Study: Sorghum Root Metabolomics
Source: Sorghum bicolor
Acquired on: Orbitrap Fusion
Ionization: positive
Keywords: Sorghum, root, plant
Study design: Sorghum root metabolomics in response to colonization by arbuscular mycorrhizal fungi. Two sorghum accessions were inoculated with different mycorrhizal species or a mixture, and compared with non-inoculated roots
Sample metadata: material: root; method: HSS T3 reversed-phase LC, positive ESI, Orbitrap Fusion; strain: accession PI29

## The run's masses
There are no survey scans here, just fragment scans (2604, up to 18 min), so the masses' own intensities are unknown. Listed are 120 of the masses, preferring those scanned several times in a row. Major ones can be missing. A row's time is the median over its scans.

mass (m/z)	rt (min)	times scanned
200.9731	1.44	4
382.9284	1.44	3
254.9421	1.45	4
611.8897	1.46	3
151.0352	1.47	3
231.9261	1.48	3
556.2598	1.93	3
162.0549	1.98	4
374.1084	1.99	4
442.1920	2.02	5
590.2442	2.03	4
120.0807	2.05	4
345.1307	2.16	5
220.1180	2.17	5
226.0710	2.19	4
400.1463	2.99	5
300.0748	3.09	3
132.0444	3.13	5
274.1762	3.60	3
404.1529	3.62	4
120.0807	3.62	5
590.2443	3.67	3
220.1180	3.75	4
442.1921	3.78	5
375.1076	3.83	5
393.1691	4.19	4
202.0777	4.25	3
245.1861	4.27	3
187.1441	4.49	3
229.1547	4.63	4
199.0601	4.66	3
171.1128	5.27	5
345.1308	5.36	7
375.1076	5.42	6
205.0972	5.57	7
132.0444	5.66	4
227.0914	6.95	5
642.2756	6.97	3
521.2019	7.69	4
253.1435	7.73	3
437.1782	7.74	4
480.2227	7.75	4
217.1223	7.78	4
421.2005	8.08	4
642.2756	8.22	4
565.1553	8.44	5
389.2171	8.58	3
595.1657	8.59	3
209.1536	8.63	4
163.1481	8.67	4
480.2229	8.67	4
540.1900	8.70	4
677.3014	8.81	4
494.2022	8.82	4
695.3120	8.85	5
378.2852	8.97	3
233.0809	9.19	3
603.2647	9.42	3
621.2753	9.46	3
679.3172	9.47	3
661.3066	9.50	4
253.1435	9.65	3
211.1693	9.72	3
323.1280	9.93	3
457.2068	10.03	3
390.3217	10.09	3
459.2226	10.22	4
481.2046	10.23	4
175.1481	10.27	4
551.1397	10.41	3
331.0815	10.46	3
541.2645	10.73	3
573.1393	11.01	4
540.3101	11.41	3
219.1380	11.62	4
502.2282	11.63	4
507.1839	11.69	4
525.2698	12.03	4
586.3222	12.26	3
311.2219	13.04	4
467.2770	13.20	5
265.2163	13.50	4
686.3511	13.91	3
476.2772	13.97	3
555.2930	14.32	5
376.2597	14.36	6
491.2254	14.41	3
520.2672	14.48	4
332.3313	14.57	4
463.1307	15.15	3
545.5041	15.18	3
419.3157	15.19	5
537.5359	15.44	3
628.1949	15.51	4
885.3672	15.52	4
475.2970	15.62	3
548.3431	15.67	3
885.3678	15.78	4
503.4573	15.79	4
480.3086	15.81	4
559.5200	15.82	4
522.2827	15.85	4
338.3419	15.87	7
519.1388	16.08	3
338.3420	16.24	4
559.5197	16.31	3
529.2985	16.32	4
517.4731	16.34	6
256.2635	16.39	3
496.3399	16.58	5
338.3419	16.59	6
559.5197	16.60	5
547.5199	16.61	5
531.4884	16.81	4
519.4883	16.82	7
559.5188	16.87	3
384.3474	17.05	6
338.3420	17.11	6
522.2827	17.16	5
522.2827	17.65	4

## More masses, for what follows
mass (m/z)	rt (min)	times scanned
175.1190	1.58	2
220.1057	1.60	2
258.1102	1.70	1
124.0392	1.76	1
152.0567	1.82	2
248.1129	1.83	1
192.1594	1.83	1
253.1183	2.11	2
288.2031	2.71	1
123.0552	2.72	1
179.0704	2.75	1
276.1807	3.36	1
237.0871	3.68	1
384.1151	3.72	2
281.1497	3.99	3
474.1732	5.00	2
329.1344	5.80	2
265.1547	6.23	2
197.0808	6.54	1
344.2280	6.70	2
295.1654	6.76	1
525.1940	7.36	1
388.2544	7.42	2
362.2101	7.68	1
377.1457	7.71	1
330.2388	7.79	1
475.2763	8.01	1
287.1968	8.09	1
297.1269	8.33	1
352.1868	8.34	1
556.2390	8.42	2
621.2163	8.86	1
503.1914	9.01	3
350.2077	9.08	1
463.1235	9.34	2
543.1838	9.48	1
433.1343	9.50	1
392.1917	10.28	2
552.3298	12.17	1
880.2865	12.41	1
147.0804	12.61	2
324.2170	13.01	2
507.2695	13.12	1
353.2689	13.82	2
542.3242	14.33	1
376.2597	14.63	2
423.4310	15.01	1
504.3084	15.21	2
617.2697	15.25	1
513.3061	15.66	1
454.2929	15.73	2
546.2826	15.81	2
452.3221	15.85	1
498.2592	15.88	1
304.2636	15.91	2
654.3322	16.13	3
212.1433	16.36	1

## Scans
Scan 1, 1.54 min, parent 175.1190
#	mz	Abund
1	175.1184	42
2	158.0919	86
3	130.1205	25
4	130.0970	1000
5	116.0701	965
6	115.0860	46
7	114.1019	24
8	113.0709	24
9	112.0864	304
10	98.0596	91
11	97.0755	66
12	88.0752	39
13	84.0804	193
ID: Best structure, with high confidence: Arginine, NC(N)=NCCCC(N)C(=O)O (C6H14N4O2, [M+H]+). Class: Carboxylic acids and derivatives.
Fragment ions:
84.0804: C5H10N+ (loss of CH5N3O2)
97.0755: C5H9N2+ (loss of CH6N2O2)
98.0596: C5H8NO+ (loss of CH7N3O)
112.0864: C5H10N3+ (loss of CH5NO2)
115.0860: C5H11N2O+ (loss of CH4N2O)
116.0701: C5H10NO2+ (*CCCC(N)C(=O)O)
130.0970: C5H12N3O+ (loss of CH3NO)
158.0919: C6H12N3O2+ (loss of NH3)
175.1184: precursor
Candidates for C6H14N4O2 [M+H]+, with the chance of each:
Arginine, NC(N)=NCCCC(N)C(=O)O 0.91
something else 0.09

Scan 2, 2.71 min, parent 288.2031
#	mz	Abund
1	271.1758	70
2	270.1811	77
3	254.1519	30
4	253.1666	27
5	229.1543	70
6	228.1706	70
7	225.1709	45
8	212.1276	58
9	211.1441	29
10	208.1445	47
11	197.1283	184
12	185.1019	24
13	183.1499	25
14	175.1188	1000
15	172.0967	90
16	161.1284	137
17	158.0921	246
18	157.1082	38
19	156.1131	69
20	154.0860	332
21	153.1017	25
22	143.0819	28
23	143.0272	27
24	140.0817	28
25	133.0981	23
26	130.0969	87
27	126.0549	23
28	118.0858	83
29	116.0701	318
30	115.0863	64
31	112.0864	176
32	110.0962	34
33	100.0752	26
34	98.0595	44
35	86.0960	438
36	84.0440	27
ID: C12H25N5O3, [M+H]+: isoleucylarginine or an isomer (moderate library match). OC(=O)C(CCCN=C(N)N)NC(=O)C(N)C(C)CC. (Organic acids and derivatives / Carboxylic acids and derivatives).
Fragment ions:
84.0440: C4H6NO+
86.0960: C5H12N+
98.0595: C5H8NO+ (loss of C7H18N4O2)
100.0752: C5H10NO+ (loss of C7H16N4O2)
112.0864: C5H10N3+ (loss of C7H16N2O3)
115.0863: C5H11N2O+ (loss of C7H15N3O2)
116.0701: C5H10NO2+ (loss of C7H16N4O)
126.0549: C6H8NO2+ (loss of C6H18N4O)
130.0969: C5H12N3O+ (loss of C7H14N2O2)
140.0817: C6H10N3O+ (loss of C6H16N2O2)
156.1131: C7H14N3O+ (loss of C5H12N2O2)
157.1082: C6H13N4O+ (loss of C6H13NO2)
158.0921: C6H12N3O2+ (loss of C6H14N2O)
175.1188: C6H15N4O2+ (loss of C6H11NO)
185.1019: C7H13N4O2+ (loss of C5H13NO)
208.1445: C11H18N3O+
211.1441: C11H19N2O2+ (loss of CH7N3O)
225.1709: C11H21N4O+ (loss of CH5NO2)
228.1706: C11H22N3O2+ (loss of CH4N2O)
229.1543: C11H21N2O3+ (loss of CH5N3)
271.1758: C12H23N4O3+ (loss of NH3)

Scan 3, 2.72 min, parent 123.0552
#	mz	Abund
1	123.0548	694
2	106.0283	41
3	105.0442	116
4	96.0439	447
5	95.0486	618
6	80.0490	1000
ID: [M+H]+ of C6H6N2O, probably Nicotinamide, NC(=O)c1cccnc1. Class: Pyridines and derivatives.
Fragment ions:
80.0490: C5H6N+ (loss of HNCO)
96.0439: C5H6NO+ (loss of HCN)
105.0442: C6H5N2+ (loss of H2O)
106.0283: C6H4NO+ (loss of NH3)
123.0548: precursor
Candidates for C6H6N2O [M+H]+, with the chance of each:
Nicotinamide, NC(=O)c1cccnc1 0.80
Isonicotinamide, NC(=O)c1ccncc1 0.05
N-(azepin-2-ylidene)hydroxylamine, ON=c1cccccn1 0.04
something else 0.11

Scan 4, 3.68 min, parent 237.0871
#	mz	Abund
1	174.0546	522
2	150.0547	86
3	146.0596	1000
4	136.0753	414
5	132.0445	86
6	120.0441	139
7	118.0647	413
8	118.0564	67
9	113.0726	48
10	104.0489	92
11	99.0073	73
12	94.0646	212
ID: C11H12N2O4, [M+H]+: Formylkynurenine or an isomer (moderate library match). NC(CC(=O)c1ccccc1NC=O)C(=O)O. Class: Organic oxygen compounds > Organooxygen compounds.
Fragment ions:
94.0646: C6H8N+ (loss of C5H5NO4)
99.0073: C4H3O3+ (loss of C7H10N2O)
104.0489: C7H6N+ (loss of C4H7NO4)
118.0647: C8H8N+ (loss of C3H5NO4)
120.0441: C7H6NO+ (loss of C4H7NO3)
132.0445: C8H6NO+ (loss of C3H7NO3)
136.0753: C8H10NO+ (loss of C3H3NO3)
146.0596: C9H8NO+ (loss of C2H5NO3)
150.0547: C8H8NO2+ (loss of C3H5NO2)
174.0546: C10H8NO2+ (loss of CH5NO2)

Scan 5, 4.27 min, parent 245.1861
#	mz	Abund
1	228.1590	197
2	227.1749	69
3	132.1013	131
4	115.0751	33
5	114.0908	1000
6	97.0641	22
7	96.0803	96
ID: [M+H]+ of C12H24N2O3, probably N-(6-aminohexanoyl)-6-aminohexanoic acid, NCCCCCC(=O)NCCCCCC(=O)O. Class: Fatty Acyls.
Fragment ions:
96.0803: C6H10N+ (loss of C6H15NO3)
114.0908: C6H12NO+ (*C(=O)CCCCCN)
132.1013: C6H14NO2+ (*NCCCCCC(=O)O)
227.1749: C12H23N2O2+ (loss of H2O)
228.1590: C12H22NO3+ (loss of NH3)
Candidates for C12H24N2O3 [M+H]+, with the chance of each:
N-(6-aminohexanoyl)-6-aminohexanoic acid, NCCCCCC(=O)NCCCCCC(=O)O 0.74
something else 0.26

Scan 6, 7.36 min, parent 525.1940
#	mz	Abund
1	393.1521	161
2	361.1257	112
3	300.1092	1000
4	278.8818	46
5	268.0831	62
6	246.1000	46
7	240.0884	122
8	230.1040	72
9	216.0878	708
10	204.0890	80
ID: Tentatively COC(=O)NC(C(=O)OC)C(O)Cc1c(C)nc2n(C)c3c(ncn3C3OC(CO)C(O)C3O)c(=O)n12 (C21H28N6O10, [M+H]+).
Fragment ions:
216.0878: C10H10N5O+
240.0884: C14H12N2O2+•
300.1092: C16H16N2O4+•
361.1257: C17H19N3O6+•
Candidates for C21H28N6O10 [M+H]+, with the chance of each:
COC(=O)NC(C(=O)OC)C(O)Cc1c(C)nc2n(C)c3c(ncn3C3OC(CO)C(O)C3O)c(=O)n12 0.57
something else 0.43

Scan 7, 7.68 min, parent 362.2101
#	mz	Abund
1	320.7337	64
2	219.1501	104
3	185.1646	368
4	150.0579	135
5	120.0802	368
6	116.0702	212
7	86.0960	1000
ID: Tentatively Leu-Val-Met, CSCCC(NC(=O)C(NC(=O)C(N)CC(C)C)C(C)C)C(=O)O or a related isomer (C16H31N3O4S, [M+H]+).
Fragment ions:
86.0960: C5H12N+
116.0702: C5H10NO2+
120.0802: C8H10N+
150.0579: C5H12NO2S+
185.1646: C10H21N2O+ (loss of C6H11NO3S)

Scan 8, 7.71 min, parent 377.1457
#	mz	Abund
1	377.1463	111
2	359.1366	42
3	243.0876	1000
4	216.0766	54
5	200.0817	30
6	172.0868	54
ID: Best structure, with high confidence: Riboflavin, Cc1cc2nc3c(=O)[nH]c(=O)nc-3n(CC(O)C(O)C(O)CO)c2cc1C (C17H20N4O6, [M+H]+). Class: Pteridines and derivatives.
Fragment ions:
172.0868: C10H10N3+
216.0766: C11H10N3O2+ (loss of C6H11NO4)
243.0876: C12H11N4O2+ (*n1c2nc(=O)[nH]c(=O)c-2nc2cc(C)c(C)cc21)
377.1463: precursor
Candidates for C17H20N4O6 [M+H]+, with the chance of each:
Riboflavin, Cc1cc2nc3c(=O)[nH]c(=O)nc-3n(CC(O)C(O)C(O)CO)c2cc1C 0.94
something else 0.06

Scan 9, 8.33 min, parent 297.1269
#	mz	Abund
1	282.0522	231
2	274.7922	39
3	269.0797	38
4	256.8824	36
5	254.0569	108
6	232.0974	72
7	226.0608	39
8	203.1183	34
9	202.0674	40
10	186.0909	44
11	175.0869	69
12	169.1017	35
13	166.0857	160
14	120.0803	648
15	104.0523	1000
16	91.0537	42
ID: Tentatively H-Met-Phe-OH, CSCCC(N)C(=O)NC(Cc1ccccc1)C(=O)O or a related isomer (C14H20N2O3S, [M+H]+). Class: Carboxylic acids and derivatives.
Fragment ions:
91.0537: C7H7+
104.0523: C4H10NS+ (loss of C10H11NO3)
120.0803: C8H10N+ (loss of C6H11NO3S)
166.0857: C9H12NO2+ (loss of C5H9NOS)
175.0869: C10H11N2O+ (loss of C4H10O2S)
186.0909: C12H12NO+
202.0674: C12H12NS+

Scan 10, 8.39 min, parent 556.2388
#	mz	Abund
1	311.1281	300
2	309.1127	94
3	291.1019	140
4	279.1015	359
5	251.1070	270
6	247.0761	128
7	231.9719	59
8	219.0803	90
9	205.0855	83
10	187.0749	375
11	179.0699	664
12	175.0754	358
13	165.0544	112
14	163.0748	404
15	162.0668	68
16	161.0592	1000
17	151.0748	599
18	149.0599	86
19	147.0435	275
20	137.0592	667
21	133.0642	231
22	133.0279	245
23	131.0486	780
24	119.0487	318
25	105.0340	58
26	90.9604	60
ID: Tentatively COc1cc(C(OC2OC(CO)C(O)C(O)C2O)C(CO)Oc2ccc(C=CCO)cc2OC)ccc1O or a related isomer (C26H34O12, [M+NH4]+).
Fragment ions:
105.0340: C7H5O+
119.0487: C8H7O+
131.0486: C9H7O+
133.0279: C8H5O2+
133.0642: C9H9O+
137.0592: C8H9O2+
147.0435: C9H7O2+
149.0599: C9H9O2+
151.0748: C9H11O2+
161.0592: C10H9O2+
163.0748: C10H11O2+
165.0544: C9H9O3+
175.0754: C11H11O2+
179.0699: C10H11O3+
187.0749: C12H11O2+
205.0855: C12H13O3+
219.0803: C16H11O+
279.1015: C18H15O3+

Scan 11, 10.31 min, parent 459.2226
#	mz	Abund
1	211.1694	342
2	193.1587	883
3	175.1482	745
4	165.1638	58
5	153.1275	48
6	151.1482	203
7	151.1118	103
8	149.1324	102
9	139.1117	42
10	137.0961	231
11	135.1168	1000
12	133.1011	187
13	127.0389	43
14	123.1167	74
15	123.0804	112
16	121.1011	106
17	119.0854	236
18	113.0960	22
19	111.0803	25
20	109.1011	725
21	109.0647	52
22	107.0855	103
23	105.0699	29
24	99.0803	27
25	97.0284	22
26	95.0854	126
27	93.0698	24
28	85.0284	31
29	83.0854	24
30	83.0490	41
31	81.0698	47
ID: Tentatively CC1=CC(=O)CC(C)(C)C1CCC(C)OC1OC(COC(=O)CC(=O)O)C(O)C(O)C1O or a related isomer (C22H34O10, [M+H]+). Class: Fatty Acyls.
Fragment ions:
81.0698: C6H9+
83.0490: C5H7O+
95.0854: C7H11+
107.0855: C8H11+
109.0647: C7H9O+
109.1011: C8H13+
119.0854: C9H11+
121.1011: C9H13+
123.0804: C8H11O+
123.1167: C9H15+
127.0389: C6H7O3+
133.1011: C10H13+
135.1168: C10H15+
137.0961: C9H13O+
139.1117: C9H15O+
149.1324: C11H17+
151.1118: C10H15O+
151.1482: C11H19+
153.1275: C10H17O+
165.1638: C12H21+
175.1482: C13H19+
193.1587: C13H21O+
211.1694: C13H23O2+

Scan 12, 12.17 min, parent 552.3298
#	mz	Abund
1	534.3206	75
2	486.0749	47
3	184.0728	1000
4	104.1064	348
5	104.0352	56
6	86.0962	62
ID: Tentatively the lipid LPC 18:2;O2 (C26H50NO9P, [M+H]+).
Fragment ions:
86.0962: C5H12N+
104.1064: C5H14NO+
184.0728: C5H15NO4P+

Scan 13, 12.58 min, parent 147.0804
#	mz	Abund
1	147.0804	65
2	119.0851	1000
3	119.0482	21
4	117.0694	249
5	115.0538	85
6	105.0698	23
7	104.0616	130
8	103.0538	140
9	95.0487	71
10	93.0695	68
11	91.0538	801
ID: Tentatively 2,4,6-trimethylbenzoic acid, Cc1cc(C)c(C(=O)O)c(C)c1 (C10H12O2, [M+H-H2O]+). Class: Benzene and substituted derivatives.
Fragment ions:
91.0538: C7H7+ (loss of C3H4O)
93.0695: C7H9+ (loss of C3H2O)
95.0487: C6H7O+ (loss of C4H4)
103.0538: C8H7+ (loss of C2H4O)
104.0616: C8H8+•
115.0538: C9H7+ (loss of CH4O)
117.0694: C9H9+ (loss of CH2O)
119.0851: C9H11+ (loss of CO)
147.0804: precursor
Candidates for C10H12O2 [M+H-H2O]+, with the chance of each:
2,4,6-trimethylbenzoic acid, Cc1cc(C)c(C(=O)O)c(C)c1 0.53
something else 0.47

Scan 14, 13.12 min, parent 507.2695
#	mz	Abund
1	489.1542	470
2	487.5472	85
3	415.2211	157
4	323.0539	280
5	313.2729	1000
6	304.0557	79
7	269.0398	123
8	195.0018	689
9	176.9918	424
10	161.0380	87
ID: Likely the lipid LPG 16:0 (C22H45O9P, [M+Na]+).
Fragment ions:
176.9918: C3H7NaO5P+
195.0018: C3H9NaO6P+
313.2729: C19H37O3+ (loss of C3H8NaO6P)
415.2211: C19H37NaO6P+ (loss of C3H8O3)

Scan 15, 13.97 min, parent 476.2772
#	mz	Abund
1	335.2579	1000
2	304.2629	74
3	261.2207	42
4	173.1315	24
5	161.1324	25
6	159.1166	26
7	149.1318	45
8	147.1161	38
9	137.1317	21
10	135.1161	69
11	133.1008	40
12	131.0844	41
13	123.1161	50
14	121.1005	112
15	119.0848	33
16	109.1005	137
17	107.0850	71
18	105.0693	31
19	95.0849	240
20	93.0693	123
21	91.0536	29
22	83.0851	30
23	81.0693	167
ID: [M+H]+ of LPE 18:3, C23H42NO7P (rule-based lipid annotation).
Fragment ions:
81.0693: C6H9+
93.0693: C7H9+
95.0849: C7H11+
107.0850: C8H11+
109.1005: C8H13+
121.1005: C9H13+
123.1161: C9H15+
131.0844: C10H11+
133.1008: C10H13+
135.1161: C10H15+
149.1318: C11H17+
261.2207: C18H29O+
304.2629: C20H34NO+ (loss of C3H9O6P)
335.2579: C21H35O3+ (loss of C2H8NO4P)

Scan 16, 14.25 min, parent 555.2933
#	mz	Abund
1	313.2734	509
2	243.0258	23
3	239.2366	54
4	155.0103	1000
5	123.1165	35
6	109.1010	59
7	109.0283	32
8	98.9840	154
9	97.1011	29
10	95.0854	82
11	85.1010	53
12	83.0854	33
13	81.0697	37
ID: Likely the lipid LPI 16:0 (C25H49O12P, [M+H-H2O]+).
Fragment ions:
85.1010: C6H13+
95.0854: C7H11+
98.9840: H4O4P+
109.1010: C8H13+
155.0103: C3H8O5P+
239.2366: C16H31O+
313.2734: C19H37O3+

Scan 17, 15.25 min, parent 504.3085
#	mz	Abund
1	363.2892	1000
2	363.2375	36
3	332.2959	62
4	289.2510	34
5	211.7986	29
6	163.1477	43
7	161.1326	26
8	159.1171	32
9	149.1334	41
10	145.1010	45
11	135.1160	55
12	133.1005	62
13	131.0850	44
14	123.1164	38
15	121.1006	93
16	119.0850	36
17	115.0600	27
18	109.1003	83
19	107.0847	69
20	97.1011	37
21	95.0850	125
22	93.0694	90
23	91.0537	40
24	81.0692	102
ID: Level 3: LPE 20:3 | C25H46NO7P | [M+H]+.
Fragment ions:
81.0692: C6H9+
93.0694: C7H9+
95.0850: C7H11+
107.0847: C8H11+
109.1003: C8H13+
121.1006: C9H13+
131.0850: C10H11+
133.1005: C10H13+
135.1160: C10H15+
145.1010: C11H13+
163.1477: C12H19+
363.2892: C23H39O3+ (loss of C2H8NO4P)

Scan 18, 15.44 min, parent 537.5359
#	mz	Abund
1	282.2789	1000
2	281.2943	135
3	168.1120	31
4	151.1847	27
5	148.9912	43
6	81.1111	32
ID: Tentatively N-[2-(hexadecanoylamino)ethyl]hexadecanamide, CCCCCCCCCCCCCCCC(=O)NCCNC(=O)CCCCCCCCCCCCCCC or a related isomer (C34H68N2O2, [M+H]+).
Fragment ions:
281.2943: C18H37N2+
282.2789: C18H36NO+

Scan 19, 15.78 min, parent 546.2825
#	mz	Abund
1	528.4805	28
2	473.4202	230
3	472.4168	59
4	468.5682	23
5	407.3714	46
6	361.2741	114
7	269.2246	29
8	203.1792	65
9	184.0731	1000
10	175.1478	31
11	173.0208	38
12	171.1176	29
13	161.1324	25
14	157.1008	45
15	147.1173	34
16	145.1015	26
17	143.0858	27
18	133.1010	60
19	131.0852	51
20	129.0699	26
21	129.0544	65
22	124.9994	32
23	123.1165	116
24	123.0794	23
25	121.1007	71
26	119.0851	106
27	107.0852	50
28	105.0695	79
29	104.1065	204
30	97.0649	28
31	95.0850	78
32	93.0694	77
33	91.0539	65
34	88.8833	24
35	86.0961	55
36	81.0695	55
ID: Likely the lipid LPS 20:4 (C26H44NO9P, [M+H]+).
Fragment ions:
81.0695: C6H9+
86.0961: C5H12N+
91.0539: C7H7+
93.0694: C7H9+
95.0850: C7H11+
104.1065: C5H14NO+
105.0695: C8H9+
107.0852: C8H11+
119.0851: C9H11+
121.1007: C9H13+
123.1165: C9H15+
129.0544: C6H9O3+
131.0852: C10H11+
133.1010: C10H13+
157.1008: C12H13+
184.0731: C5H15NO4P+
203.1792: C15H23+

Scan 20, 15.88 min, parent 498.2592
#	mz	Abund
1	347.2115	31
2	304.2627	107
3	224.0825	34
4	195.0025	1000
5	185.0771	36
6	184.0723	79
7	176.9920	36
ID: Tentatively GP-NAE 18:3, CCC=CCC=CCC=CCCCCCCCC(=O)NCCOP(=O)(O)OCC(O)CO or a related isomer (C23H42NO7P, [M+Na]+). Class: Glycerophospholipids.
Fragment ions:
195.0025: C3H9NaO6P+
304.2627: C20H34NO+ (loss of C3H8NaO6P)

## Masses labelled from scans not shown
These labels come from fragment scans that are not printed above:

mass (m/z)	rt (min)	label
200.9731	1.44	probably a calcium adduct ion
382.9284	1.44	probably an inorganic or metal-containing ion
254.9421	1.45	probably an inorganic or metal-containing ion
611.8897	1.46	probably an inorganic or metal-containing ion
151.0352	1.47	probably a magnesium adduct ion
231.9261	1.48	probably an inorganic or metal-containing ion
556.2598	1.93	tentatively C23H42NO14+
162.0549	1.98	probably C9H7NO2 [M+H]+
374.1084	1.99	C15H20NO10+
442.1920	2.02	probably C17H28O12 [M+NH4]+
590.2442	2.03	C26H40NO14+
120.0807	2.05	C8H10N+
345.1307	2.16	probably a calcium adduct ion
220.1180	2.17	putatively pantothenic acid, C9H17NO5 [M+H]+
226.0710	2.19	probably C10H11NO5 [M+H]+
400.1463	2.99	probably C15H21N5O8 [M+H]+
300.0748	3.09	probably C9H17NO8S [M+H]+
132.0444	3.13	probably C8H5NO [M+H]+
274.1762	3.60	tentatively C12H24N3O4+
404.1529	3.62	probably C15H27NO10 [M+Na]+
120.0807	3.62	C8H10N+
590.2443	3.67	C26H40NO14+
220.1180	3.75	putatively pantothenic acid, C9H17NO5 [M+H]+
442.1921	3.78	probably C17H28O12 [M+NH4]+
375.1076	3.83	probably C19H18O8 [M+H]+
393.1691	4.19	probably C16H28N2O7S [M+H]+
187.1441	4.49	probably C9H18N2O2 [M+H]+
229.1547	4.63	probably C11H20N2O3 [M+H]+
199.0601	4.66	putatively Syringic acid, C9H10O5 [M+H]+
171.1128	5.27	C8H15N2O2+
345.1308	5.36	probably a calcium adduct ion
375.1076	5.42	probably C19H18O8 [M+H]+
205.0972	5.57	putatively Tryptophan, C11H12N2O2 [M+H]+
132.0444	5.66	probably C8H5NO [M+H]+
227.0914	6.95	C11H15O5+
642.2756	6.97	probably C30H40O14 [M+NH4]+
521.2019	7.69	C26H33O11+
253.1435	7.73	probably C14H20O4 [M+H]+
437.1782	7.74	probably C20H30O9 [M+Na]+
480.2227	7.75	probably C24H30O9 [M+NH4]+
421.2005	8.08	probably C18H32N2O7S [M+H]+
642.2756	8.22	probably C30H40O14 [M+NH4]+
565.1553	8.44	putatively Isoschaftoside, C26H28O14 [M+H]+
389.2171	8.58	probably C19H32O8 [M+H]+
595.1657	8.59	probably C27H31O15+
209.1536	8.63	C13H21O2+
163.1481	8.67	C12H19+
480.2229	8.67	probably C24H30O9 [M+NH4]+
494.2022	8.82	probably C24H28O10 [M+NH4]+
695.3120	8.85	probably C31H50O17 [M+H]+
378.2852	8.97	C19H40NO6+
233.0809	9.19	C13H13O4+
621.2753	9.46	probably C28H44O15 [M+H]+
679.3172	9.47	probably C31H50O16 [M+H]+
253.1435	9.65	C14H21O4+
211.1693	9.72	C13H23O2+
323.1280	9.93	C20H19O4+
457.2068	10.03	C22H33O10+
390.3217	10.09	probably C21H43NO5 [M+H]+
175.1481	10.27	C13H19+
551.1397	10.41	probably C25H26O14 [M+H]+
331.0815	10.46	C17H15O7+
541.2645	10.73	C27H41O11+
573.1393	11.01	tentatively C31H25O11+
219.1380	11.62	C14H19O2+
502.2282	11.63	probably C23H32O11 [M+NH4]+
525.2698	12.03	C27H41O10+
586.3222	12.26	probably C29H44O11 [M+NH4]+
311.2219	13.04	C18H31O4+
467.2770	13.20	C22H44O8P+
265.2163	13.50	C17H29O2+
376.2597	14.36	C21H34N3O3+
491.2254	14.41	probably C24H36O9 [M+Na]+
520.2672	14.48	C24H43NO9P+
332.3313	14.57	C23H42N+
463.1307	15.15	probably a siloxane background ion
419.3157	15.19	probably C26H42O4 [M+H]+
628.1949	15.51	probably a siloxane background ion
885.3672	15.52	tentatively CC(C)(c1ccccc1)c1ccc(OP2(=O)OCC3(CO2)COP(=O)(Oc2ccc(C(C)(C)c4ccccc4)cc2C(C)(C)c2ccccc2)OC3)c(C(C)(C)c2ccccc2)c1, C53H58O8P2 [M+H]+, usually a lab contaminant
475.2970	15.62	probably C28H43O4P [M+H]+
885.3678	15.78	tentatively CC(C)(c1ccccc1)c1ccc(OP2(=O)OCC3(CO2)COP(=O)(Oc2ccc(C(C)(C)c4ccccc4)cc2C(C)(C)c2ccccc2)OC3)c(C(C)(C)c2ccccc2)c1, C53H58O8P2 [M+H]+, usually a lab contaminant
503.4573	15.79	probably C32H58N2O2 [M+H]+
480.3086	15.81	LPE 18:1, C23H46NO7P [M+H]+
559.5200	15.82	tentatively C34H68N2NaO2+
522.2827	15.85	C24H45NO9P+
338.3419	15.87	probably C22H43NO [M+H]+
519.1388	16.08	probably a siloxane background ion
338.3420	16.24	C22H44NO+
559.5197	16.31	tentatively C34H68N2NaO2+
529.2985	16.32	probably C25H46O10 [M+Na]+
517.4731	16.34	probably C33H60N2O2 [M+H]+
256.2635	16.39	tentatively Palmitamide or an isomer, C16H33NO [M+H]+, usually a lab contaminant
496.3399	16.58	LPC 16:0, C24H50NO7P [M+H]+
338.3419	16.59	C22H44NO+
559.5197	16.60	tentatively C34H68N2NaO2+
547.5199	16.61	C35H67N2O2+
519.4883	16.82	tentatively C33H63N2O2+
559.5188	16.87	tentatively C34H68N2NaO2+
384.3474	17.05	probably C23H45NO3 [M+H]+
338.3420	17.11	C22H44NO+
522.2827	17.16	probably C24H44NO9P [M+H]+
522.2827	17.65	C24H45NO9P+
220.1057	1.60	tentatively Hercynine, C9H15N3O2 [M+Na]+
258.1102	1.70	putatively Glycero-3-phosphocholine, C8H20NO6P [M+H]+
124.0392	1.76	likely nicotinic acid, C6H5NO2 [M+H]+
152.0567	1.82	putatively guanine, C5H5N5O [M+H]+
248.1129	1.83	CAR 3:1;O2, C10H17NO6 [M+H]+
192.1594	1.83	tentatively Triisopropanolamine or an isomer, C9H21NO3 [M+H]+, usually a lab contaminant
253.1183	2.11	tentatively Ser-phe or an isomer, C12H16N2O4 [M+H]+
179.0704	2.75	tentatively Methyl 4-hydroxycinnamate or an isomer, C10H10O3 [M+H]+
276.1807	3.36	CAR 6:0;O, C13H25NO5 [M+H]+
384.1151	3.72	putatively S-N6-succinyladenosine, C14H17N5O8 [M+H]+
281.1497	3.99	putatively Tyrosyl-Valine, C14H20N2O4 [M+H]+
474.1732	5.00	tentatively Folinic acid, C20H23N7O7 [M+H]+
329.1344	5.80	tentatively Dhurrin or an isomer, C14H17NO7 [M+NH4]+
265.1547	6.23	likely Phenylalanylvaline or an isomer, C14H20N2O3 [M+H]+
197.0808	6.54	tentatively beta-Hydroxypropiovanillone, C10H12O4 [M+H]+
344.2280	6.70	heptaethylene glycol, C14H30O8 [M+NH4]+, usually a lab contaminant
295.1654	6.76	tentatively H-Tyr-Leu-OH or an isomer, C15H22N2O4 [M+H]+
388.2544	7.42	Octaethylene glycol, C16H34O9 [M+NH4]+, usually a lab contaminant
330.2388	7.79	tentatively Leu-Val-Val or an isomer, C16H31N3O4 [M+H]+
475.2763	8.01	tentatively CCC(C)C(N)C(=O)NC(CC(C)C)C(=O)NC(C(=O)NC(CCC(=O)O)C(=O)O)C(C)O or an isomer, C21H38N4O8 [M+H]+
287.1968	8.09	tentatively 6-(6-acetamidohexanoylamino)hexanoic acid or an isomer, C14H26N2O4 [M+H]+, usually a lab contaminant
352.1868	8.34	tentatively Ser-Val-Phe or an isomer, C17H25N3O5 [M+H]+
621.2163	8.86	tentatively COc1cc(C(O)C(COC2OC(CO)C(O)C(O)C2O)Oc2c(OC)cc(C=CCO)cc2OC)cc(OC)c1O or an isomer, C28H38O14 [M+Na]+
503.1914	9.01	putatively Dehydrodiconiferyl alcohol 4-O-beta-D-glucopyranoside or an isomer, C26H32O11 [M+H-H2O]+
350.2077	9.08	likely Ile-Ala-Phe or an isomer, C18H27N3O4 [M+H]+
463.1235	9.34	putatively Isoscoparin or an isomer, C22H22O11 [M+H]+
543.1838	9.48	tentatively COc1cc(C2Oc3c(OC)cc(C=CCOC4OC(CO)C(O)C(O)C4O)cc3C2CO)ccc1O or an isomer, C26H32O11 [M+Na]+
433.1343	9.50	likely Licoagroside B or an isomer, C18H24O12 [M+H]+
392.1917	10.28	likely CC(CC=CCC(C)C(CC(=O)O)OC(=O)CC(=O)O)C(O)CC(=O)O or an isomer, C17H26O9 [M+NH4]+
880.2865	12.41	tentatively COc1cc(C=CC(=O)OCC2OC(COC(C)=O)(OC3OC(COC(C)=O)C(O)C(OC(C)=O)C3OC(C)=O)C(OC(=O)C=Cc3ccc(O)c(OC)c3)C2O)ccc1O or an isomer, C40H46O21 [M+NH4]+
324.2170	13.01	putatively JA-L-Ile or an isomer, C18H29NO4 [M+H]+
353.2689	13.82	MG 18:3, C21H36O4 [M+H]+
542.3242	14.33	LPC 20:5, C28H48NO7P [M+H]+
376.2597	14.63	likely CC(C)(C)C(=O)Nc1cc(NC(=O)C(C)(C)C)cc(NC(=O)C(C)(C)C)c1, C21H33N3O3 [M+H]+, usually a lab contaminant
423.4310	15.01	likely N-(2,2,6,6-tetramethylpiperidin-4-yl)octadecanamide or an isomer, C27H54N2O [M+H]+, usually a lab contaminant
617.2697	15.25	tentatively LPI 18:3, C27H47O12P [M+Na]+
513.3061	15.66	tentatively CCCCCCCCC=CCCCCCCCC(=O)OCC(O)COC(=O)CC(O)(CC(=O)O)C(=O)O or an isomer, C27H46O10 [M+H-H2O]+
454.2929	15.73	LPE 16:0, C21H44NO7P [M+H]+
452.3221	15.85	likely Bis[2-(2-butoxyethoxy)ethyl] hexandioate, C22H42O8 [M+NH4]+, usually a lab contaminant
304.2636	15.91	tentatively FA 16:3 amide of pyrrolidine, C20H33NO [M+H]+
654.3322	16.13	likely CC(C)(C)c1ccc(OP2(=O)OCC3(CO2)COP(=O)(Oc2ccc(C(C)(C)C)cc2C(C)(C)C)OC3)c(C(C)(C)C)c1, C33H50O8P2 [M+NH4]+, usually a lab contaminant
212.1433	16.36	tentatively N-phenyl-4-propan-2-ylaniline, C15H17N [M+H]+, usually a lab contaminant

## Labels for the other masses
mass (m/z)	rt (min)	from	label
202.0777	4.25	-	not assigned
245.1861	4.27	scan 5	likely N-(6-aminohexanoyl)-6-aminohexanoic acid, C12H24N2O3 [M+H]+, usually a lab contaminant
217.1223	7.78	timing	probably [M+H-2H2O]+ of the molecule that gives 253.1435 (C14H20O4)
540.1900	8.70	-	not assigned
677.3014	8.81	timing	probably [M+H-H2O]+ of the molecule that gives 695.3120 (C31H50O17)
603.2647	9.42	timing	probably [M+H-H2O]+ of the molecule that gives 621.2753 (C28H44O15)
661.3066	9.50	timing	probably [M+H-H2O]+ of the molecule that gives 679.3172 (C31H50O16)
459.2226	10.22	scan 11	tentatively CC1=CC(=O)CC(C)(C)C1CCC(C)OC1OC(COC(=O)CC(=O)O)C(O)C(O)C1O or an isomer, C22H34O10 [M+H]+
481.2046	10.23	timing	probably [M+Na]+ of the molecule that gives 459.2226 (C22H34O10)
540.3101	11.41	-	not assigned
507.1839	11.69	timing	probably [M+Na]+ of the molecule that gives 502.2282 (C23H32O11)
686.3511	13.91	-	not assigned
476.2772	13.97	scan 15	LPE 18:3, C23H42NO7P [M+H]+
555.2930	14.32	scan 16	likely LPI 16:0, C25H49O12P [M+H-H2O]+
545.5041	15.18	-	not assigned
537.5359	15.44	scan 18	tentatively N-[2-(hexadecanoylamino)ethyl]hexadecanamide or an isomer, C34H68N2O2 [M+H]+, usually a lab contaminant
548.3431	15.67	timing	probably [M+NH4]+ of the molecule that gives 513.3061 (C27H46O10)
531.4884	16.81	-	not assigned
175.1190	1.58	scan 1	Arginine, C6H14N4O2 [M+H]+
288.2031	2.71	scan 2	tentatively isoleucylarginine or an isomer, C12H25N5O3 [M+H]+
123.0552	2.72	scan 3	likely Nicotinamide, C6H6N2O [M+H]+
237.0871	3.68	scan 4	tentatively Formylkynurenine or an isomer, C11H12N2O4 [M+H]+
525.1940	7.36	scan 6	tentatively COC(=O)NC(C(=O)OC)C(O)Cc1c(C)nc2n(C)c3c(ncn3C3OC(CO)C(O)C3O)c(=O)n12, C21H28N6O10 [M+H]+
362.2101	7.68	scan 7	tentatively Leu-Val-Met or an isomer, C16H31N3O4S [M+H]+
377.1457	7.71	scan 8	Riboflavin, C17H20N4O6 [M+H]+
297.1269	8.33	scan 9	tentatively H-Met-Phe-OH or an isomer, C14H20N2O3S [M+H]+
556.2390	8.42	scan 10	tentatively COc1cc(C(OC2OC(CO)C(O)C(O)C2O)C(CO)Oc2ccc(C=CCO)cc2OC)ccc1O or an isomer, C26H34O12 [M+NH4]+
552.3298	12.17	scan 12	tentatively LPC 18:2;O2, C26H50NO9P [M+H]+
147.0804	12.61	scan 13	tentatively 2,4,6-trimethylbenzoic acid, C10H12O2 [M+H-H2O]+
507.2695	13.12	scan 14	likely LPG 16:0, C22H45O9P [M+Na]+
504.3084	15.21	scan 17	LPE 20:3, C25H46NO7P [M+H]+
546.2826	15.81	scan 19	likely LPS 20:4, C26H44NO9P [M+H]+
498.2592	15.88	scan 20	tentatively GP-NAE 18:3 or an isomer, C23H42NO7P [M+Na]+

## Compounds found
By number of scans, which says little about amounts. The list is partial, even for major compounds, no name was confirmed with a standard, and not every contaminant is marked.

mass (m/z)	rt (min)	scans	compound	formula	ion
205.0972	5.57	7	putatively Tryptophan	C11H12N2O2	[M+H]+
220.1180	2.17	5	putatively pantothenic acid	C9H17NO5	[M+H]+
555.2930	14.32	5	likely LPI 16:0	C25H49O12P	[M+H-H2O]+
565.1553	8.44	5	putatively Isoschaftoside	C26H28O14	[M+H]+
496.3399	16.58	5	LPC 16:0	C24H50NO7P	[M+H]+
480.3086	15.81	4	LPE 18:1	C23H46NO7P	[M+H]+
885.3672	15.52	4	tentatively CC(C)(c1ccccc1)c1ccc(OP2(=O)OCC3(CO2)COP(=O)(Oc2ccc(C(C)(C)c4ccccc4)cc2C(C)(C)c2ccccc2)OC3)c(C(C)(C)c2ccccc2)c1, usually a lab contaminant	C53H58O8P2	[M+H]+
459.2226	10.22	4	tentatively CC1=CC(=O)CC(C)(C)C1CCC(C)OC1OC(COC(=O)CC(=O)O)C(O)C(O)C1O or an isomer	C22H34O10	[M+H]+
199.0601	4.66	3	putatively Syringic acid	C9H10O5	[M+H]+
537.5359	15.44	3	tentatively N-[2-(hexadecanoylamino)ethyl]hexadecanamide or an isomer, usually a lab contaminant	C34H68N2O2	[M+H]+
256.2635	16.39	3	tentatively Palmitamide or an isomer, usually a lab contaminant	C16H33NO	[M+H]+
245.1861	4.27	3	likely N-(6-aminohexanoyl)-6-aminohexanoic acid, usually a lab contaminant	C12H24N2O3	[M+H]+
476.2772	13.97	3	LPE 18:3	C23H42NO7P	[M+H]+
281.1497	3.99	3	putatively Tyrosyl-Valine	C14H20N2O4	[M+H]+
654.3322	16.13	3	likely CC(C)(C)c1ccc(OP2(=O)OCC3(CO2)COP(=O)(Oc2ccc(C(C)(C)C)cc2C(C)(C)C)OC3)c(C(C)(C)C)c1, usually a lab contaminant	C33H50O8P2	[M+NH4]+
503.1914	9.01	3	putatively Dehydrodiconiferyl alcohol 4-O-beta-D-glucopyranoside or an isomer	C26H32O11	[M+H-H2O]+
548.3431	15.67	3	tentatively CCCCCCCCC=CCCCCCCCC(=O)OCC(O)COC(=O)CC(O)(CC(=O)O)C(=O)O or an isomer	C27H46O10	probably [M+NH4]+
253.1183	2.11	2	tentatively Ser-phe or an isomer	C12H16N2O4	[M+H]+
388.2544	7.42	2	Octaethylene glycol, usually a lab contaminant	C16H34O9	[M+NH4]+
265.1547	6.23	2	likely Phenylalanylvaline or an isomer	C14H20N2O3	[M+H]+
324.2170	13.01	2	putatively JA-L-Ile or an isomer	C18H29NO4	[M+H]+
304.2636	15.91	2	tentatively FA 16:3 amide of pyrrolidine	C20H33NO	[M+H]+
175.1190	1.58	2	Arginine	C6H14N4O2	[M+H]+
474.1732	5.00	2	tentatively Folinic acid	C20H23N7O7	[M+H]+
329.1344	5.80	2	tentatively Dhurrin or an isomer	C14H17NO7	[M+NH4]+
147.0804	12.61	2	tentatively 2,4,6-trimethylbenzoic acid	C10H12O2	[M+H-H2O]+
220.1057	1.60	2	tentatively Hercynine	C9H15N3O2	[M+Na]+
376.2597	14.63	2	likely CC(C)(C)C(=O)Nc1cc(NC(=O)C(C)(C)C)cc(NC(=O)C(C)(C)C)c1, usually a lab contaminant	C21H33N3O3	[M+H]+
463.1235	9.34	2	putatively Isoscoparin or an isomer	C22H22O11	[M+H]+
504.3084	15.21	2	LPE 20:3	C25H46NO7P	[M+H]+
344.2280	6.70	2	heptaethylene glycol, usually a lab contaminant	C14H30O8	[M+NH4]+
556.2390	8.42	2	tentatively COc1cc(C(OC2OC(CO)C(O)C(O)C2O)C(CO)Oc2ccc(C=CCO)cc2OC)ccc1O or an isomer	C26H34O12	[M+NH4]+
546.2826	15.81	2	likely LPS 20:4	C26H44NO9P	[M+H]+
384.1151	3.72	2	putatively S-N6-succinyladenosine	C14H17N5O8	[M+H]+
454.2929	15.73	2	LPE 16:0	C21H44NO7P	[M+H]+
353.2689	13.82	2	MG 18:3	C21H36O4	[M+H]+
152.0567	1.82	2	putatively guanine	C5H5N5O	[M+H]+
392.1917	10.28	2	likely CC(CC=CCC(C)C(CC(=O)O)OC(=O)CC(=O)O)C(O)CC(=O)O or an isomer	C17H26O9	[M+NH4]+
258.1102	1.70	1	putatively Glycero-3-phosphocholine	C8H20NO6P	[M+H]+
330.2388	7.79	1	tentatively Leu-Val-Val or an isomer	C16H31N3O4	[M+H]+
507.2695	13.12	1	likely LPG 16:0	C22H45O9P	[M+Na]+
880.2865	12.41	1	tentatively COc1cc(C=CC(=O)OCC2OC(COC(C)=O)(OC3OC(COC(C)=O)C(O)C(OC(C)=O)C3OC(C)=O)C(OC(=O)C=Cc3ccc(O)c(OC)c3)C2O)ccc1O or an isomer	C40H46O21	[M+NH4]+
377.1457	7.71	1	Riboflavin	C17H20N4O6	[M+H]+
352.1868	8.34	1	tentatively Ser-Val-Phe or an isomer	C17H25N3O5	[M+H]+
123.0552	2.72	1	likely Nicotinamide	C6H6N2O	[M+H]+
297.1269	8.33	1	tentatively H-Met-Phe-OH or an isomer	C14H20N2O3S	[M+H]+
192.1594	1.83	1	tentatively Triisopropanolamine or an isomer, usually a lab contaminant	C9H21NO3	[M+H]+
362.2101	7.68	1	tentatively Leu-Val-Met or an isomer	C16H31N3O4S	[M+H]+
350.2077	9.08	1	likely Ile-Ala-Phe or an isomer	C18H27N3O4	[M+H]+
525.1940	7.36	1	tentatively COC(=O)NC(C(=O)OC)C(O)Cc1c(C)nc2n(C)c3c(ncn3C3OC(CO)C(O)C3O)c(=O)n12	C21H28N6O10	[M+H]+
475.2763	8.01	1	tentatively CCC(C)C(N)C(=O)NC(CC(C)C)C(=O)NC(C(=O)NC(CCC(=O)O)C(=O)O)C(C)O or an isomer	C21H38N4O8	[M+H]+
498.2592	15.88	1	tentatively GP-NAE 18:3 or an isomer	C23H42NO7P	[M+Na]+
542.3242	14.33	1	LPC 20:5	C28H48NO7P	[M+H]+
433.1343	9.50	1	likely Licoagroside B or an isomer	C18H24O12	[M+H]+
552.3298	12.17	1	tentatively LPC 18:2;O2	C26H50NO9P	[M+H]+
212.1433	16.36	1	tentatively N-phenyl-4-propan-2-ylaniline, usually a lab contaminant	C15H17N	[M+H]+
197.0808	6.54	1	tentatively beta-Hydroxypropiovanillone	C10H12O4	[M+H]+
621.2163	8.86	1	tentatively COc1cc(C(O)C(COC2OC(CO)C(O)C(O)C2O)Oc2c(OC)cc(C=CCO)cc2OC)cc(OC)c1O or an isomer	C28H38O14	[M+Na]+
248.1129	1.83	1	CAR 3:1;O2	C10H17NO6	[M+H]+
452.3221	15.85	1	likely Bis[2-(2-butoxyethoxy)ethyl] hexandioate, usually a lab contaminant	C22H42O8	[M+NH4]+
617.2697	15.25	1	tentatively LPI 18:3	C27H47O12P	[M+Na]+
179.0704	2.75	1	tentatively Methyl 4-hydroxycinnamate or an isomer	C10H10O3	[M+H]+
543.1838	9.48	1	tentatively COc1cc(C2Oc3c(OC)cc(C=CCOC4OC(CO)C(O)C(O)C4O)cc3C2CO)ccc1O or an isomer	C26H32O11	[M+Na]+
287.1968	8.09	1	tentatively 6-(6-acetamidohexanoylamino)hexanoic acid or an isomer, usually a lab contaminant	C14H26N2O4	[M+H]+
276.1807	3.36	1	CAR 6:0;O	C13H25NO5	[M+H]+
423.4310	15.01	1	likely N-(2,2,6,6-tetramethylpiperidin-4-yl)octadecanamide or an isomer, usually a lab contaminant	C27H54N2O	[M+H]+
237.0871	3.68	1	tentatively Formylkynurenine or an isomer	C11H12N2O4	[M+H]+
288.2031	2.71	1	tentatively isoleucylarginine or an isomer	C12H25N5O3	[M+H]+
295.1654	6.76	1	tentatively H-Tyr-Leu-OH or an isomer	C15H22N2O4	[M+H]+
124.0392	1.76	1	likely nicotinic acid	C6H5NO2	[M+H]+